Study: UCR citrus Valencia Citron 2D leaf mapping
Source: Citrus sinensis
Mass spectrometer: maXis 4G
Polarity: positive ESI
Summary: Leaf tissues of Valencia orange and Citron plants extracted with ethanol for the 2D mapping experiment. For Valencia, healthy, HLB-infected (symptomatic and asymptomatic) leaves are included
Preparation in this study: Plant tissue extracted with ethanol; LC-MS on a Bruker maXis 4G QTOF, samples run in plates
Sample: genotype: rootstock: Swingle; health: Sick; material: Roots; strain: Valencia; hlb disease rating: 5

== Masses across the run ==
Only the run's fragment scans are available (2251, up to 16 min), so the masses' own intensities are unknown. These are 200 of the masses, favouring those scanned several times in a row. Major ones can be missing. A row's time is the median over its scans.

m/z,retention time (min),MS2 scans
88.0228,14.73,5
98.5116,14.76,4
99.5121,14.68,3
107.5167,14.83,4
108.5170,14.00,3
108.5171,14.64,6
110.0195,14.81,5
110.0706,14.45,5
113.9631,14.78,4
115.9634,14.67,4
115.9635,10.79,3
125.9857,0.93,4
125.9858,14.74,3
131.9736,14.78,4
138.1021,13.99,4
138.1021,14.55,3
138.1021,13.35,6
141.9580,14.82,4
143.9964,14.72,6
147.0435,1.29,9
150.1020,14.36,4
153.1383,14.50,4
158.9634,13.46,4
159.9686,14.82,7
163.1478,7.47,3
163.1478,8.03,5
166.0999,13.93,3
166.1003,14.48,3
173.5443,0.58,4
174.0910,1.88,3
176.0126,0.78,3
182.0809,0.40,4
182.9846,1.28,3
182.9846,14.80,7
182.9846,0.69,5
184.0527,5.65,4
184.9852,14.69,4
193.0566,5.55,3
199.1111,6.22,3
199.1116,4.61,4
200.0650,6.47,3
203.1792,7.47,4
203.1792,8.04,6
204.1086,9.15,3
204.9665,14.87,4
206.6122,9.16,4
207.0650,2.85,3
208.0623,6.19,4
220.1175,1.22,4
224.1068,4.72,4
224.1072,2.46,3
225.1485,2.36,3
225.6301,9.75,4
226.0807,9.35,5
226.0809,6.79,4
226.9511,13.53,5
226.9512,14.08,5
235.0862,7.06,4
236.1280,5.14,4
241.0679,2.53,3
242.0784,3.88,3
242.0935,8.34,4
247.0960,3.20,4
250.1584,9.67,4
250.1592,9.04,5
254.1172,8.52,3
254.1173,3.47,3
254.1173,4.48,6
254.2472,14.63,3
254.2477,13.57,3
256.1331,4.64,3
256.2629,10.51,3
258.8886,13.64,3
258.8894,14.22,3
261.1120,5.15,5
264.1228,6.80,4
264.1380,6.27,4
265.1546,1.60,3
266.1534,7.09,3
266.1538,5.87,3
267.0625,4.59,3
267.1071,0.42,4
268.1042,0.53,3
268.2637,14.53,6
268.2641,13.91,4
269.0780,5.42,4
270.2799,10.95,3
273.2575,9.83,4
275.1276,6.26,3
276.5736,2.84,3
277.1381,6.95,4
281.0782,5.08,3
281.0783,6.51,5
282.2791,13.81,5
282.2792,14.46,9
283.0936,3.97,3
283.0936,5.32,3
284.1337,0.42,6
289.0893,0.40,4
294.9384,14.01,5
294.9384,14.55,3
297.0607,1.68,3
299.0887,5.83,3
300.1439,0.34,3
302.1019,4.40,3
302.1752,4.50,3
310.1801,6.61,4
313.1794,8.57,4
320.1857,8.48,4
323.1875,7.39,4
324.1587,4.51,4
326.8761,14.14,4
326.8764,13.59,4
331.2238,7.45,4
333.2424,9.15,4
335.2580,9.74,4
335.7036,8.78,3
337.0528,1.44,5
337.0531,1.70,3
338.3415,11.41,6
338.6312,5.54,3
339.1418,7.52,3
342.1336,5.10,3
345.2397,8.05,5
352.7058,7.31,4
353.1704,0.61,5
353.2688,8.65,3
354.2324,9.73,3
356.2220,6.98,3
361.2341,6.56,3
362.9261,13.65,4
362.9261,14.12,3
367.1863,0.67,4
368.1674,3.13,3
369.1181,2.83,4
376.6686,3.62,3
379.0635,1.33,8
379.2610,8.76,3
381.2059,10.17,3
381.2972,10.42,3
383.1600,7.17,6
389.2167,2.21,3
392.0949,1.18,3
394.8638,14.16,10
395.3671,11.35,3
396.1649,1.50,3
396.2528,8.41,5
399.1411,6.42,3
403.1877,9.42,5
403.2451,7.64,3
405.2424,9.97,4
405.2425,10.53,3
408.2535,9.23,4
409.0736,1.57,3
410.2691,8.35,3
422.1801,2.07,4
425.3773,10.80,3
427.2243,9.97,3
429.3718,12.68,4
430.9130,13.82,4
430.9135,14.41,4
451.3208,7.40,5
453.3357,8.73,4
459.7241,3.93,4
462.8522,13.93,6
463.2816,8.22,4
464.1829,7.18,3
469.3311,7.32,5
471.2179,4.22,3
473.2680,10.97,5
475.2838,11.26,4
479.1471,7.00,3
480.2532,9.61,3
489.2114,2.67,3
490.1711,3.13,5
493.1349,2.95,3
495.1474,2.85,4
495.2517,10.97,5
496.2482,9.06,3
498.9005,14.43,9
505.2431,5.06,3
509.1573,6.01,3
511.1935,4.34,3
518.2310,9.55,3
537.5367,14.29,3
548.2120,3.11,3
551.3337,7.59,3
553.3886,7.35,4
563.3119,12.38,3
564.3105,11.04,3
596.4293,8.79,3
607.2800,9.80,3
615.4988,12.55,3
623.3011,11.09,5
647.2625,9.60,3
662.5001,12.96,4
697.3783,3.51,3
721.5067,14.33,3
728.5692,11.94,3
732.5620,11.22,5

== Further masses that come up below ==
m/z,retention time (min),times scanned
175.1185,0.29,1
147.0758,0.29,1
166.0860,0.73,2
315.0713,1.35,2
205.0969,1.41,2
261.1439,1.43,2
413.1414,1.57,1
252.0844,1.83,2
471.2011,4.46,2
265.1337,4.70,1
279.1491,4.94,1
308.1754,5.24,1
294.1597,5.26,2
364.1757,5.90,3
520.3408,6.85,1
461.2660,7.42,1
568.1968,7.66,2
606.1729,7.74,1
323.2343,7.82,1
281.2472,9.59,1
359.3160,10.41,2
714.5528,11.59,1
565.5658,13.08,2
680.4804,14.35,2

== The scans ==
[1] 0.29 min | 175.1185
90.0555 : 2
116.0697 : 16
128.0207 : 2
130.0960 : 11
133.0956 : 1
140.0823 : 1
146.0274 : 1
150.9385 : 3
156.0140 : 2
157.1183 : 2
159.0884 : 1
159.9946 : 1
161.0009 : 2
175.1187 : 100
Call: Assigned ions: 140.0823 C6H10N3O+, 130.0960 C5H12N3O+, 116.0697 C5H10NO2+, 90.0555 C3H8NO2+. [M+H]+ of C6H14N4O2; best candidate, uncertain: Arginine, NC(N)=NCCCC(N)C(=O)O. Likely class: Carboxylic acids and derivatives.
Candidates for C6H14N4O2 [M+H]+, with the chance of each: Arginine, NC(N)=NCCCC(N)C(=O)O, p=54% | not listed, p=46%

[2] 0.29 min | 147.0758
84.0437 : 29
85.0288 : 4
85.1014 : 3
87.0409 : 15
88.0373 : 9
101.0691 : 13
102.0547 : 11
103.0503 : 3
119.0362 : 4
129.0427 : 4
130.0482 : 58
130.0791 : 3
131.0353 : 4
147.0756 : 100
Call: Likely Glutamine, NC(=O)CCC(N)C(=O)O (C5H10N2O3, [M+H]+). Likely class: Carboxylic acids and derivatives. A better scan would help confirm this.
Candidates for C5H10N2O3 [M+H]+, with the chance of each: Glutamine, NC(=O)CCC(N)C(=O)O, p=82% | not listed, p=18%

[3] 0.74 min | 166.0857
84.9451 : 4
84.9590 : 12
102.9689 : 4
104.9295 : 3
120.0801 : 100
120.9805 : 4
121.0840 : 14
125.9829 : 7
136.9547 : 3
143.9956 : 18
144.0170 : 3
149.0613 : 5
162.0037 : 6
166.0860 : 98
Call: Likely Phenylalanine, NC(Cc1ccccc1)C(=O)O (C9H11NO2, [M+H]+). A better scan would help confirm this.
Candidates for C9H11NO2 [M+H]+, with the chance of each: Phenylalanine, NC(Cc1ccccc1)C(=O)O, p=82% | not listed, p=18%

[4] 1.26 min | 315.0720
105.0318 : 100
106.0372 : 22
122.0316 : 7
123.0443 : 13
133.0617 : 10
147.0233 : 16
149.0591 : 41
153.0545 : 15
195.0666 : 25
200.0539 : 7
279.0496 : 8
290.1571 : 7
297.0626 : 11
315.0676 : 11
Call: [M+H]+ of C13H14O9; best candidate, uncertain: 2-benzoyloxy-3,4,5-trihydroxyhexanedioic acid, O=C(OC(C(=O)O)C(O)C(O)C(O)C(=O)O)c1ccccc1. A better scan would help confirm this.
Candidates for C13H14O9 [M+H]+, with the chance of each: 2-benzoyloxy-3,4,5-trihydroxyhexanedioic acid, O=C(OC(C(=O)O)C(O)C(O)C(O)C(=O)O)c1ccccc1, p=59% | not listed, p=41%

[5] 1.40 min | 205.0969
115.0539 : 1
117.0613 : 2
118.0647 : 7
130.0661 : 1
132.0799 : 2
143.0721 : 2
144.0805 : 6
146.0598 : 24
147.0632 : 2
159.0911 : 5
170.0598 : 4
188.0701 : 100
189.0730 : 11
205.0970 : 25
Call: [M+H]+ of Tryptophan (C11H12N2O2); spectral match. NC(Cc1c[nH]c2ccccc12)C(=O)O The spectrum does not separate it from O=C(O)CNCc1c[nH]c2ccccc12. Compound class: Organoheterocyclic compounds / Indoles and derivatives.

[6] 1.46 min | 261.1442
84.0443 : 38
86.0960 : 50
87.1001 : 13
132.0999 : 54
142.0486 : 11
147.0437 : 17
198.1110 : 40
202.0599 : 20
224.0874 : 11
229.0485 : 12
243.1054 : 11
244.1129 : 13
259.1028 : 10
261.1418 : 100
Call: [M+H]+ of C11H20N2O5; a weak lead is gamma-Glutamylleucine, CC(C)CC(NC(=O)CCC(N)C(=O)O)C(=O)O or something close to it. Likely class: Carboxylic acids and derivatives.
Candidates for C11H20N2O5 [M+H]+, with the chance of each: gamma-Glutamylleucine, CC(C)CC(NC(=O)CCC(N)C(=O)O)C(=O)O, p=31% | gamma-Glu-Ile, CCC(C)C(NC(=O)CCC(N)C(=O)O)C(=O)O, p=22% | Glu-Leu, CC(C)CC(NC(=O)C(N)CCC(=O)O)C(=O)O, p=4% | not listed, p=43%

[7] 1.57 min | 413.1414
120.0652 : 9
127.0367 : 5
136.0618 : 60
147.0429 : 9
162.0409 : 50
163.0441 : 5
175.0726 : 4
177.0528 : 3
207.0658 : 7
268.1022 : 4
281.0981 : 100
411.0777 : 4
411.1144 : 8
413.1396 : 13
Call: [M+H]+ of C15H20N6O8. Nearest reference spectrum N6-Threonylcarbamoyladenosine, CC(O)C(NC(=O)Nc1ncnc2c1ncn2C1OC(CO)C(O)C1O)C(=O)O; the fit is partial, so an isomer is as likely. Class: Nucleosides, nucleotides, and analogues > Purine nucleosides.

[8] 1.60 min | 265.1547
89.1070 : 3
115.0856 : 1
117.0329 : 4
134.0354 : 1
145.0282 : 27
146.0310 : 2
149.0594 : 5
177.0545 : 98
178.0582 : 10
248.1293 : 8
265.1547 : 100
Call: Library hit: Feruloylputrescine; C14H20N2O3; [M+H]+; NCCCCNC(=O)C=Cc1ccc(O)c(OC)c1. (Cinnamic acids and derivatives)

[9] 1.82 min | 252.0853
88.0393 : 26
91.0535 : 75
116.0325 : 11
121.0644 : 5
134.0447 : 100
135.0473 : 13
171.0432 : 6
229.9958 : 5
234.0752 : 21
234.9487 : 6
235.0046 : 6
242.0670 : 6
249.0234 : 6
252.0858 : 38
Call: Likely Phenylacetylaspartic acid, O=C(O)CC(NC(=O)Cc1ccccc1)C(=O)O (C12H13NO5, [M+H]+). Likely class: Carboxylic acids and derivatives.
Candidates for C12H13NO5 [M+H]+, with the chance of each: Phenylacetylaspartic acid, O=C(O)CC(NC(=O)Cc1ccccc1)C(=O)O, p=88% | not listed, p=12%

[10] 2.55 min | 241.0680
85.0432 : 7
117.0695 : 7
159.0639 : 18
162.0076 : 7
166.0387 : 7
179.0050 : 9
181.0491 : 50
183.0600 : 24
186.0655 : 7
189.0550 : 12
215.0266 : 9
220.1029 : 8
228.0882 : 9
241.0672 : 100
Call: Fragments: 181.0491 C9H9O4+, 159.0639 C7H11O4+. [M+Na]+ of C9H14O6; a weak lead is triacetin, CC(=O)OCC(COC(C)=O)OC(C)=O or something close to it.

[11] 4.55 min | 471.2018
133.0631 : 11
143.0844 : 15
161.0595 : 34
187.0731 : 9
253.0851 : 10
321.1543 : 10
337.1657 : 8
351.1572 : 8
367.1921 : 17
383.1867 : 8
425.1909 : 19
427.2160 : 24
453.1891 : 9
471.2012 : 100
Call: [M+H]+ of C26H30O8; best candidate, uncertain: Limonin, CC1(C)OC2CC(=O)OCC23C1CC(=O)C1(C)C3CCC2(C)C(c3ccoc3)OC(=O)C3OC321.
Candidates for C26H30O8 [M+H]+, with the chance of each: Limonin, CC1(C)OC2CC(=O)OCC23C1CC(=O)C1(C)C3CCC2(C)C(c3ccoc3)OC(=O)C3OC321, p=56% | CC1(C)OC2CCC(=O)OC23C1CC(=O)C1(C)C3CCC2(C)C(c3ccoc3)OC(=O)C3OC321, p=5% | CC1(O)CC2CC(=O)OCC23C1CC(=O)C1(C)C3CCC2(C)C(c3ccoc3)OC(=O)C3OC321, p=4% | CC1(C)OC2CC(=O)OCC23C1C(=O)CC1(C)C3CCC2(C)C(c3ccoc3)OC(=O)C3OC321, p=4% | CC1(C)OC2CC(=O)OCC23C1CC(=O)C1(C)C3CCC2(C)C(c3ccco3)OC(=O)C3OC321, p=3% | not listed, p=28%

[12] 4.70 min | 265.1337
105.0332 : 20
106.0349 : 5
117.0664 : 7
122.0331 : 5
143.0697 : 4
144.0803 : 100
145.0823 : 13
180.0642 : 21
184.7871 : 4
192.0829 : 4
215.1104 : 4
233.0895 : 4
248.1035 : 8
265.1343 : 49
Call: Assigned product ions: 144.0803 C10H10N+, 105.0332 C7H5O+. [M+H]+ of C17H16N2O; best candidate, uncertain: N-[2-(1H-indol-3-yl)ethyl]benzamide, O=C(NCCc1c[nH]c2ccccc12)c1ccccc1. Likely class: Indoles and derivatives.
Candidates for C17H16N2O [M+H]+, with the chance of each: N-[2-(1H-indol-3-yl)ethyl]benzamide, O=C(NCCc1c[nH]c2ccccc12)c1ccccc1, p=63% | 2-[2-(1H-indol-3-yl)ethyliminomethyl]phenol, Oc1ccccc1C=NCCc1c[nH]c2ccccc12, p=5% | not listed, p=32%

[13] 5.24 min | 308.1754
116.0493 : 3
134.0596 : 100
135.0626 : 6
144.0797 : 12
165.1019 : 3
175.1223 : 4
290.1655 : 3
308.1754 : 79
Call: Likely Evodiamide, CNc1ccccc1C(=O)N(C)CCc1c[nH]c2ccccc12 (C19H21N3O, [M+H]+).
Candidates for C19H21N3O [M+H]+, with the chance of each: Evodiamide, CNc1ccccc1C(=O)N(C)CCc1c[nH]c2ccccc12, p=74% | not listed, p=26%

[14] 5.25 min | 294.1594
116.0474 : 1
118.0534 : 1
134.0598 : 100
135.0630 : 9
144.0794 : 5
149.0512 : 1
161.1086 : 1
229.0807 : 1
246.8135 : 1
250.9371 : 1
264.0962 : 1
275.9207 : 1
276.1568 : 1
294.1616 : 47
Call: Likely N-[2-(1H-indol-3-yl)ethyl]-2-(methylamino)benzamide, CNc1ccccc1C(=O)NCCc1c[nH]c2ccccc12 (C18H19N3O, [M+H]+). Likely class: Indoles and derivatives.
Candidates for C18H19N3O [M+H]+, with the chance of each: N-[2-(1H-indol-3-yl)ethyl]-2-(methylamino)benzamide, CNc1ccccc1C(=O)NCCc1c[nH]c2ccccc12, p=80% | not listed, p=20%

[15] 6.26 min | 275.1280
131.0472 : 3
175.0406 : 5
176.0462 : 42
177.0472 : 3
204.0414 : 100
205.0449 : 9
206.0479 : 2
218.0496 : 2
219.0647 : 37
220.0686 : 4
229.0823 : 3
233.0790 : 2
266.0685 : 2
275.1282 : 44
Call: [M+H]+ of C16H18O4; a weak lead is O-Methylcedrelopsin, COc1cc2ccc(=O)oc2c(CC=C(C)C)c1OC or something close to it. Likely class: Coumarins and derivatives.

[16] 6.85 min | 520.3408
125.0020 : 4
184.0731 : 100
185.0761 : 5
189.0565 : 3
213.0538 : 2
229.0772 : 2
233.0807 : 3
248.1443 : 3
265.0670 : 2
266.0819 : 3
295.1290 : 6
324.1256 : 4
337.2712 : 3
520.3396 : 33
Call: Tentatively the lipid LPC 18:2 (C26H50NO7P, [M+H]+).

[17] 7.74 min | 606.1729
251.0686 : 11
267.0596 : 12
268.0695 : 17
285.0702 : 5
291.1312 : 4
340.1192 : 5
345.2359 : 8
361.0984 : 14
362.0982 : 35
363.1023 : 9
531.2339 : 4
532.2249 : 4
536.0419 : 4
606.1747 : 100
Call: [M+Na]+ of C33H29NO9; a weak lead is Cn1c2c(OC3c4c(ccc5ccc(=O)oc45)OC(C)(C)C3O)c(O)ccc2c(=O)c2c(O)cc3c(c21)C=CC(C)(C)O3 or something close to it. Likely class: Quinolines and derivatives. A better scan would help confirm this.
Candidates for C33H29NO9 [M+Na]+, with the chance of each: Cn1c2c(OC3c4c(ccc5ccc(=O)oc45)OC(C)(C)C3O)c(O)ccc2c(=O)c2c(O)cc3c(c21)C=CC(C)(C)O3, p=15% | not listed, p=85%

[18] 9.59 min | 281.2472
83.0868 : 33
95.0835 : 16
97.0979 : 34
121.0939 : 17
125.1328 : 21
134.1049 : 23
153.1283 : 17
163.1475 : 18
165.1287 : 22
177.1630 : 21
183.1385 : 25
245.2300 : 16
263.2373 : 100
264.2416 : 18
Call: Fragments: 263.2373 C18H31O+, 183.1385 C11H19O2+. Tentatively the lipid FA 18:2 (C18H32O2, [M+H]+).

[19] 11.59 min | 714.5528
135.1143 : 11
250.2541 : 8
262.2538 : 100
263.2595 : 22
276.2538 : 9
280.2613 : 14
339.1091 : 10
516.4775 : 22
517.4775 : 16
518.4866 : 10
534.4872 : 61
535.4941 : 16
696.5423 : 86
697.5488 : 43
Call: Fragment formulas: 696.5423 C40H74NO8+, 534.4872 C34H64NO3+, 262.2538 C18H32N+. Tentatively the lipid HexCer 34:2;O3 (C40H75NO9, [M+H]+).

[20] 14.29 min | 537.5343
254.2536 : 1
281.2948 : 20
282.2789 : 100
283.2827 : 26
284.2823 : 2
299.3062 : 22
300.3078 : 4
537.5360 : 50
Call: Fragments: 299.3062 C18H39N2O+, 282.2789 C18H36NO+, 281.2948 C18H37N2+. [M+H]+ of C34H68N2O2; a weak lead is N-[2-(hexadecanoylamino)ethyl]hexadecanamide, CCCCCCCCCCCCCCCC(=O)NCCNC(=O)CCCCCCCCCCCCCCC or something close to it. Likely class: Fatty Acyls.

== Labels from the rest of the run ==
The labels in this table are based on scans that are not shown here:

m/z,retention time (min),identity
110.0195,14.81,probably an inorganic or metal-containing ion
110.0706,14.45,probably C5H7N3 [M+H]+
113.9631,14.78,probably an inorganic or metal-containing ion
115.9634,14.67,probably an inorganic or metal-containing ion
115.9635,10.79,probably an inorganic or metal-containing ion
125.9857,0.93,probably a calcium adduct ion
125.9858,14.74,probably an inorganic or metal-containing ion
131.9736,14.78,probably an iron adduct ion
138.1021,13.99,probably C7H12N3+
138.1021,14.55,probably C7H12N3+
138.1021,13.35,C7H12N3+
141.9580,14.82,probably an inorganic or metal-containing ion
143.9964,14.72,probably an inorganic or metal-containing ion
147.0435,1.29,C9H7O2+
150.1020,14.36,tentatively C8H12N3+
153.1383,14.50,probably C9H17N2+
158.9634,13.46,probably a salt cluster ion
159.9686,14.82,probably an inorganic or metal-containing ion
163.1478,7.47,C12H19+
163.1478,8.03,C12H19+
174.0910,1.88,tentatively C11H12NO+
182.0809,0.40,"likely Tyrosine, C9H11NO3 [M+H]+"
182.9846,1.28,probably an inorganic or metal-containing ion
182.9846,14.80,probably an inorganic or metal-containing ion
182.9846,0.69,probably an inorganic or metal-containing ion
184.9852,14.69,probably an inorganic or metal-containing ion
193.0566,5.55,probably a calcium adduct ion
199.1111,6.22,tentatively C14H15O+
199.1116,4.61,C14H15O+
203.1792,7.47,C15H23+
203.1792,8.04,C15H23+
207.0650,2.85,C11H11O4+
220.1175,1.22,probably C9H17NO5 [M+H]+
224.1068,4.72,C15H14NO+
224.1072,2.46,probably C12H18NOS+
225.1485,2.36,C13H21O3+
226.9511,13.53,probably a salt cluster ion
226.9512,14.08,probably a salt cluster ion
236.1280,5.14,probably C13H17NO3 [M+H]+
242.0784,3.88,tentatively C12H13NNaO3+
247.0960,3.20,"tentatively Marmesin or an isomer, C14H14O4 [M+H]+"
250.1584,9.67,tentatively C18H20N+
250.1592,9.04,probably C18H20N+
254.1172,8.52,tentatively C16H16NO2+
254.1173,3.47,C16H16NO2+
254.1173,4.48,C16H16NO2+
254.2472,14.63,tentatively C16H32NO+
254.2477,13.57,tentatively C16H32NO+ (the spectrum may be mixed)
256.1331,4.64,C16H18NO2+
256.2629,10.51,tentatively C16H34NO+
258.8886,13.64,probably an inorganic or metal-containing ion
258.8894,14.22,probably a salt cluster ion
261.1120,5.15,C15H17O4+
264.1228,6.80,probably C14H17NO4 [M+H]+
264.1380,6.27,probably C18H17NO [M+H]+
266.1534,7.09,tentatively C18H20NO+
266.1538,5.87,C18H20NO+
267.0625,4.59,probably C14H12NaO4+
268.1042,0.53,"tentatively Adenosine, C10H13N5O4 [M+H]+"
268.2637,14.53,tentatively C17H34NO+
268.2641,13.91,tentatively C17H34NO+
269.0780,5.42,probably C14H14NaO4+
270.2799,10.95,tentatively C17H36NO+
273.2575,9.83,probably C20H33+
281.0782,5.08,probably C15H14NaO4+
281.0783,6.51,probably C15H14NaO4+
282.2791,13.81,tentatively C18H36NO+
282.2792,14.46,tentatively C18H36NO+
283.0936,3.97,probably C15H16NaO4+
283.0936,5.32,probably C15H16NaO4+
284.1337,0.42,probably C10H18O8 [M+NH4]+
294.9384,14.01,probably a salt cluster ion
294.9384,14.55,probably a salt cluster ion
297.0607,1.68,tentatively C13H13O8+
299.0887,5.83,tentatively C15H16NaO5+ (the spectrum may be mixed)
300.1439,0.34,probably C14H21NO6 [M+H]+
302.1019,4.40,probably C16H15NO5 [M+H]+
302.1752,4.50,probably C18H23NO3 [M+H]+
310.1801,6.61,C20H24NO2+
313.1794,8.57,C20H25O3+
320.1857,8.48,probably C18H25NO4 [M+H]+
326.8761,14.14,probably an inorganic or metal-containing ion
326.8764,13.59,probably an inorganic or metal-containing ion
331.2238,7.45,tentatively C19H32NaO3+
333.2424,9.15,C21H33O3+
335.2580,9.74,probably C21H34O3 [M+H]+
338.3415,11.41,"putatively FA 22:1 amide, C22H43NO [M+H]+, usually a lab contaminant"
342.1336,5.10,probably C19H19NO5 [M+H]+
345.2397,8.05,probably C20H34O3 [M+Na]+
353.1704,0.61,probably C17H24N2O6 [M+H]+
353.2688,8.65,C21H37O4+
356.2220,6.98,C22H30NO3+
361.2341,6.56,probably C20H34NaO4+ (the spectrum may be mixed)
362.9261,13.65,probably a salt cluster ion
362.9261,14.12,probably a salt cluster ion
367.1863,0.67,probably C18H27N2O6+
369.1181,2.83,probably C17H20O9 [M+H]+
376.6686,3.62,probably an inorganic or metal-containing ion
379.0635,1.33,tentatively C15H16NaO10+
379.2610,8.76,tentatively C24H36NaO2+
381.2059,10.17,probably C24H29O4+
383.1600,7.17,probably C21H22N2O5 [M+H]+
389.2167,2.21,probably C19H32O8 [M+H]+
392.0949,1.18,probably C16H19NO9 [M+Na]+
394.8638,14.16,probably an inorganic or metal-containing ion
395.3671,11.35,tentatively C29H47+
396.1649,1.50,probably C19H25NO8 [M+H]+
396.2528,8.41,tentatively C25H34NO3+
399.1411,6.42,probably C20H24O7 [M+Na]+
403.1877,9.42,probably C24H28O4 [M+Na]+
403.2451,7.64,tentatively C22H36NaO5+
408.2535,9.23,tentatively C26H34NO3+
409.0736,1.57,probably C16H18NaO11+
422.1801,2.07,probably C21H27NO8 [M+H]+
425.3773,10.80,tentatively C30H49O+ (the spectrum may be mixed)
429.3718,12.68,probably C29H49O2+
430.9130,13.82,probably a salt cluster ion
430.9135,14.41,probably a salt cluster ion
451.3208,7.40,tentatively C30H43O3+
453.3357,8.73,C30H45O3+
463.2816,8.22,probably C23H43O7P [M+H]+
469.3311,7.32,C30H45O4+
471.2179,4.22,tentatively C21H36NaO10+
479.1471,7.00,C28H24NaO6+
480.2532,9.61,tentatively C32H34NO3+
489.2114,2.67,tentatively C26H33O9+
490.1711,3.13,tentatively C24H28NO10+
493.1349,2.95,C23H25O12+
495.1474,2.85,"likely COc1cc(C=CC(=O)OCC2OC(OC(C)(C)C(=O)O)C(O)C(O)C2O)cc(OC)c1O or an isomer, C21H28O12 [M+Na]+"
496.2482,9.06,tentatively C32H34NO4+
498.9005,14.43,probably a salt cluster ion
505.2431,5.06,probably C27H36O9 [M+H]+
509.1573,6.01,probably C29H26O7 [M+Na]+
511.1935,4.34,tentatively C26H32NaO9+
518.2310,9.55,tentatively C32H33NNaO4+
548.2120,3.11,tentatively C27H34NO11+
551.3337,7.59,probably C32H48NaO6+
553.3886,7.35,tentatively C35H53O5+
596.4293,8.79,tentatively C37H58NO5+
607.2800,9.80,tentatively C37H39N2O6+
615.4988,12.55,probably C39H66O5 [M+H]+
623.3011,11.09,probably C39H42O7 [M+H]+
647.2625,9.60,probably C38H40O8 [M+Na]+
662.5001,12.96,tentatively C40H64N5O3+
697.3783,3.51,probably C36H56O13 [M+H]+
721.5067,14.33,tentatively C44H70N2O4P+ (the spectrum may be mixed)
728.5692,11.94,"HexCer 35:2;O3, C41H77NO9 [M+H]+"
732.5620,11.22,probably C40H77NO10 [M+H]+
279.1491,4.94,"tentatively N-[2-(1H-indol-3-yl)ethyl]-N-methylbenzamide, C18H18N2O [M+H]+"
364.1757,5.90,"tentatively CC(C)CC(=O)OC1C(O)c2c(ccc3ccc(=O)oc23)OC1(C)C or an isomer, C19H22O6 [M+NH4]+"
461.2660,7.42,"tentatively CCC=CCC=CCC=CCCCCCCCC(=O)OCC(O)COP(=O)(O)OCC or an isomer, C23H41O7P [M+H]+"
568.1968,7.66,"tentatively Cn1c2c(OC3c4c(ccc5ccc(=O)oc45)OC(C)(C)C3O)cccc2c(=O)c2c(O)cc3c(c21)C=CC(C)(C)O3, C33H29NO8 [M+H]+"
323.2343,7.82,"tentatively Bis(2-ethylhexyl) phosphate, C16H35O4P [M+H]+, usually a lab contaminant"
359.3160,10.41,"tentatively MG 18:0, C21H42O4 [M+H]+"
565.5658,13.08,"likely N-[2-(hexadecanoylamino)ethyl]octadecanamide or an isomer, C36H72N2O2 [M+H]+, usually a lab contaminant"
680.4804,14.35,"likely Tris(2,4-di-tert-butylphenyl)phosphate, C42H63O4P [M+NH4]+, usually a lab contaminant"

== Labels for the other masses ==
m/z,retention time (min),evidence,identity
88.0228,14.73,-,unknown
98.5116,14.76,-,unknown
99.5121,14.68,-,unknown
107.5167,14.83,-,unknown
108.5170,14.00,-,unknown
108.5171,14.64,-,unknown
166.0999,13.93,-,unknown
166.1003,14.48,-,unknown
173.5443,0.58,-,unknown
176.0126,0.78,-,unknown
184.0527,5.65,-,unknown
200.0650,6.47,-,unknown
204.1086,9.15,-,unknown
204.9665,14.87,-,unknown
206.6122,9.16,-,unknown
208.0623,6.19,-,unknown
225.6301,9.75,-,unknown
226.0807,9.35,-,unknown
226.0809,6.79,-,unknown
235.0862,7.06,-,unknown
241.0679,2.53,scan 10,"tentatively triacetin or an isomer, C9H14O6 [M+Na]+"
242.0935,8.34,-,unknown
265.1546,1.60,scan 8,"putatively Feruloylputrescine, C14H20N2O3 [M+H]+"
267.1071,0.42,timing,probably [M+H]+ of the molecule that gives 284.1337 (C10H18O8)
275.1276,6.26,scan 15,"tentatively O-Methylcedrelopsin or an isomer, C16H18O4 [M+H]+"
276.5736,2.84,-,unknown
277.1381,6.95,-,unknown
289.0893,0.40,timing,probably [M+Na]+ of the molecule that gives 284.1337 (C10H18O8)
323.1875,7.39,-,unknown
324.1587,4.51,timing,probably [M+Na]+ of the molecule that gives 302.1752 (C18H23NO3)
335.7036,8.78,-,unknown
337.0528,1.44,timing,probably [M+Na]+ of the molecule that gives 315.0713 (C13H14O9)
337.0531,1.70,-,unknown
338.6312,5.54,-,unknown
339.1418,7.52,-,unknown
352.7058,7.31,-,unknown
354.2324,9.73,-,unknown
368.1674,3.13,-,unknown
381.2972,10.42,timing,probably [M+Na]+ of the molecule that gives 359.3160 (tentatively MG 18:0)
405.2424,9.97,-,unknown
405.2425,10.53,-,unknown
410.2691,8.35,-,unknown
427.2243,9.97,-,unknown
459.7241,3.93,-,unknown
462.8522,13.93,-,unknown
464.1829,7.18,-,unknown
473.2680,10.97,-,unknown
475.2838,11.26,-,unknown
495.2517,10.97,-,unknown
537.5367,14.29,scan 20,"tentatively N-[2-(hexadecanoylamino)ethyl]hexadecanamide or an isomer, C34H68N2O2 [M+H]+, usually a lab contaminant"
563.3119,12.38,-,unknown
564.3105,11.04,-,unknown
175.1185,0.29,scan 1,"tentatively Arginine, C6H14N4O2 [M+H]+"
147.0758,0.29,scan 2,"likely Glutamine, C5H10N2O3 [M+H]+"
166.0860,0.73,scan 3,"likely Phenylalanine, C9H11NO2 [M+H]+"
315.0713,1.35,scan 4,"tentatively 2-benzoyloxy-3,4,5-trihydroxyhexanedioic acid, C13H14O9 [M+H]+"
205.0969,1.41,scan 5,"putatively Tryptophan or an isomer, C11H12N2O2 [M+H]+"
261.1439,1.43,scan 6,"tentatively gamma-Glutamylleucine or an isomer, C11H20N2O5 [M+H]+"
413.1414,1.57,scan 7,"tentatively N6-Threonylcarbamoyladenosine or an isomer, C15H20N6O8 [M+H]+"
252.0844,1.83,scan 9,"likely Phenylacetylaspartic acid, C12H13NO5 [M+H]+"
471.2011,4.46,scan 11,"tentatively Limonin, C26H30O8 [M+H]+"
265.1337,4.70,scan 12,"tentatively N-[2-(1H-indol-3-yl)ethyl]benzamide, C17H16N2O [M+H]+"
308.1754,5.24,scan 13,"likely Evodiamide, C19H21N3O [M+H]+"
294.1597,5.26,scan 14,"likely N-[2-(1H-indol-3-yl)ethyl]-2-(methylamino)benzamide, C18H19N3O [M+H]+"
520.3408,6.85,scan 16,"tentatively LPC 18:2, C26H50NO7P [M+H]+"
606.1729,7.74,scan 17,"tentatively Cn1c2c(OC3c4c(ccc5ccc(=O)oc45)OC(C)(C)C3O)c(O)ccc2c(=O)c2c(O)cc3c(c21)C=CC(C)(C)O3 or an isomer, C33H29NO9 [M+Na]+"
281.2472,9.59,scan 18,"tentatively FA 18:2, C18H32O2 [M+H]+"
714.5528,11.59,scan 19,"tentatively HexCer 34:2;O3, C40H75NO9 [M+H]+"

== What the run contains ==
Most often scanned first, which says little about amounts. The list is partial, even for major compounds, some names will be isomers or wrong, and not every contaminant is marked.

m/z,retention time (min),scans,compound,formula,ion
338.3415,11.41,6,"putatively FA 22:1 amide, usually a lab contaminant",C22H43NO,[M+H]+
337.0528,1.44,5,"tentatively 2-benzoyloxy-3,4,5-trihydroxyhexanedioic acid",C13H14O9,probably [M+Na]+
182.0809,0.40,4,likely Tyrosine,C9H11NO3,[M+H]+
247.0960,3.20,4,tentatively Marmesin or an isomer,C14H14O4,[M+H]+
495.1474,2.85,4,likely COc1cc(C=CC(=O)OCC2OC(OC(C)(C)C(=O)O)C(O)C(O)C2O)cc(OC)c1O or an isomer,C21H28O12,[M+Na]+
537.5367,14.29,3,"tentatively N-[2-(hexadecanoylamino)ethyl]hexadecanamide or an isomer, usually a lab contaminant",C34H68N2O2,[M+H]+
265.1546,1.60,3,putatively Feruloylputrescine,C14H20N2O3,[M+H]+
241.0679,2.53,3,tentatively triacetin or an isomer,C9H14O6,[M+Na]+
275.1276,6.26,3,tentatively O-Methylcedrelopsin or an isomer,C16H18O4,[M+H]+
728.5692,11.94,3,HexCer 35:2;O3,C41H77NO9,[M+H]+
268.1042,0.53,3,tentatively Adenosine,C10H13N5O4,[M+H]+
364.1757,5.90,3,tentatively CC(C)CC(=O)OC1C(O)c2c(ccc3ccc(=O)oc23)OC1(C)C or an isomer,C19H22O6,[M+NH4]+
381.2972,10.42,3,tentatively MG 18:0,C21H42O4,probably [M+Na]+
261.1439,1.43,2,tentatively gamma-Glutamylleucine or an isomer,C11H20N2O5,[M+H]+
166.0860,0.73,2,likely Phenylalanine,C9H11NO2,[M+H]+
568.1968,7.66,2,tentatively Cn1c2c(OC3c4c(ccc5ccc(=O)oc45)OC(C)(C)C3O)cccc2c(=O)c2c(O)cc3c(c21)C=CC(C)(C)O3,C33H29NO8,[M+H]+
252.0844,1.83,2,likely Phenylacetylaspartic acid,C12H13NO5,[M+H]+
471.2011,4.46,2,tentatively Limonin,C26H30O8,[M+H]+
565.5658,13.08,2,"likely N-[2-(hexadecanoylamino)ethyl]octadecanamide or an isomer, usually a lab contaminant",C36H72N2O2,[M+H]+
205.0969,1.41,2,putatively Tryptophan or an isomer,C11H12N2O2,[M+H]+
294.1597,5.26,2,likely N-[2-(1H-indol-3-yl)ethyl]-2-(methylamino)benzamide,C18H19N3O,[M+H]+
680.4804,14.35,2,"likely Tris(2,4-di-tert-butylphenyl)phosphate, usually a lab contaminant",C42H63O4P,[M+NH4]+
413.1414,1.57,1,tentatively N6-Threonylcarbamoyladenosine or an isomer,C15H20N6O8,[M+H]+
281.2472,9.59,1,tentatively FA 18:2,C18H32O2,[M+H]+
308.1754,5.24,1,likely Evodiamide,C19H21N3O,[M+H]+
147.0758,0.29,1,likely Glutamine,C5H10N2O3,[M+H]+
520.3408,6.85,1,tentatively LPC 18:2,C26H50NO7P,[M+H]+
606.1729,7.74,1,tentatively Cn1c2c(OC3c4c(ccc5ccc(=O)oc45)OC(C)(C)C3O)c(O)ccc2c(=O)c2c(O)cc3c(c21)C=CC(C)(C)O3 or an isomer,C33H29NO9,[M+Na]+
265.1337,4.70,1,tentatively N-[2-(1H-indol-3-yl)ethyl]benzamide,C17H16N2O,[M+H]+
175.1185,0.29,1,tentatively Arginine,C6H14N4O2,[M+H]+
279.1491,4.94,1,tentatively N-[2-(1H-indol-3-yl)ethyl]-N-methylbenzamide,C18H18N2O,[M+H]+
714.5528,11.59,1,tentatively HexCer 34:2;O3,C40H75NO9,[M+H]+
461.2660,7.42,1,tentatively CCC=CCC=CCC=CCCCCCCCC(=O)OCC(O)COP(=O)(O)OCC or an isomer,C23H41O7P,[M+H]+
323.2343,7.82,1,"tentatively Bis(2-ethylhexyl) phosphate, usually a lab contaminant",C16H35O4P,[M+H]+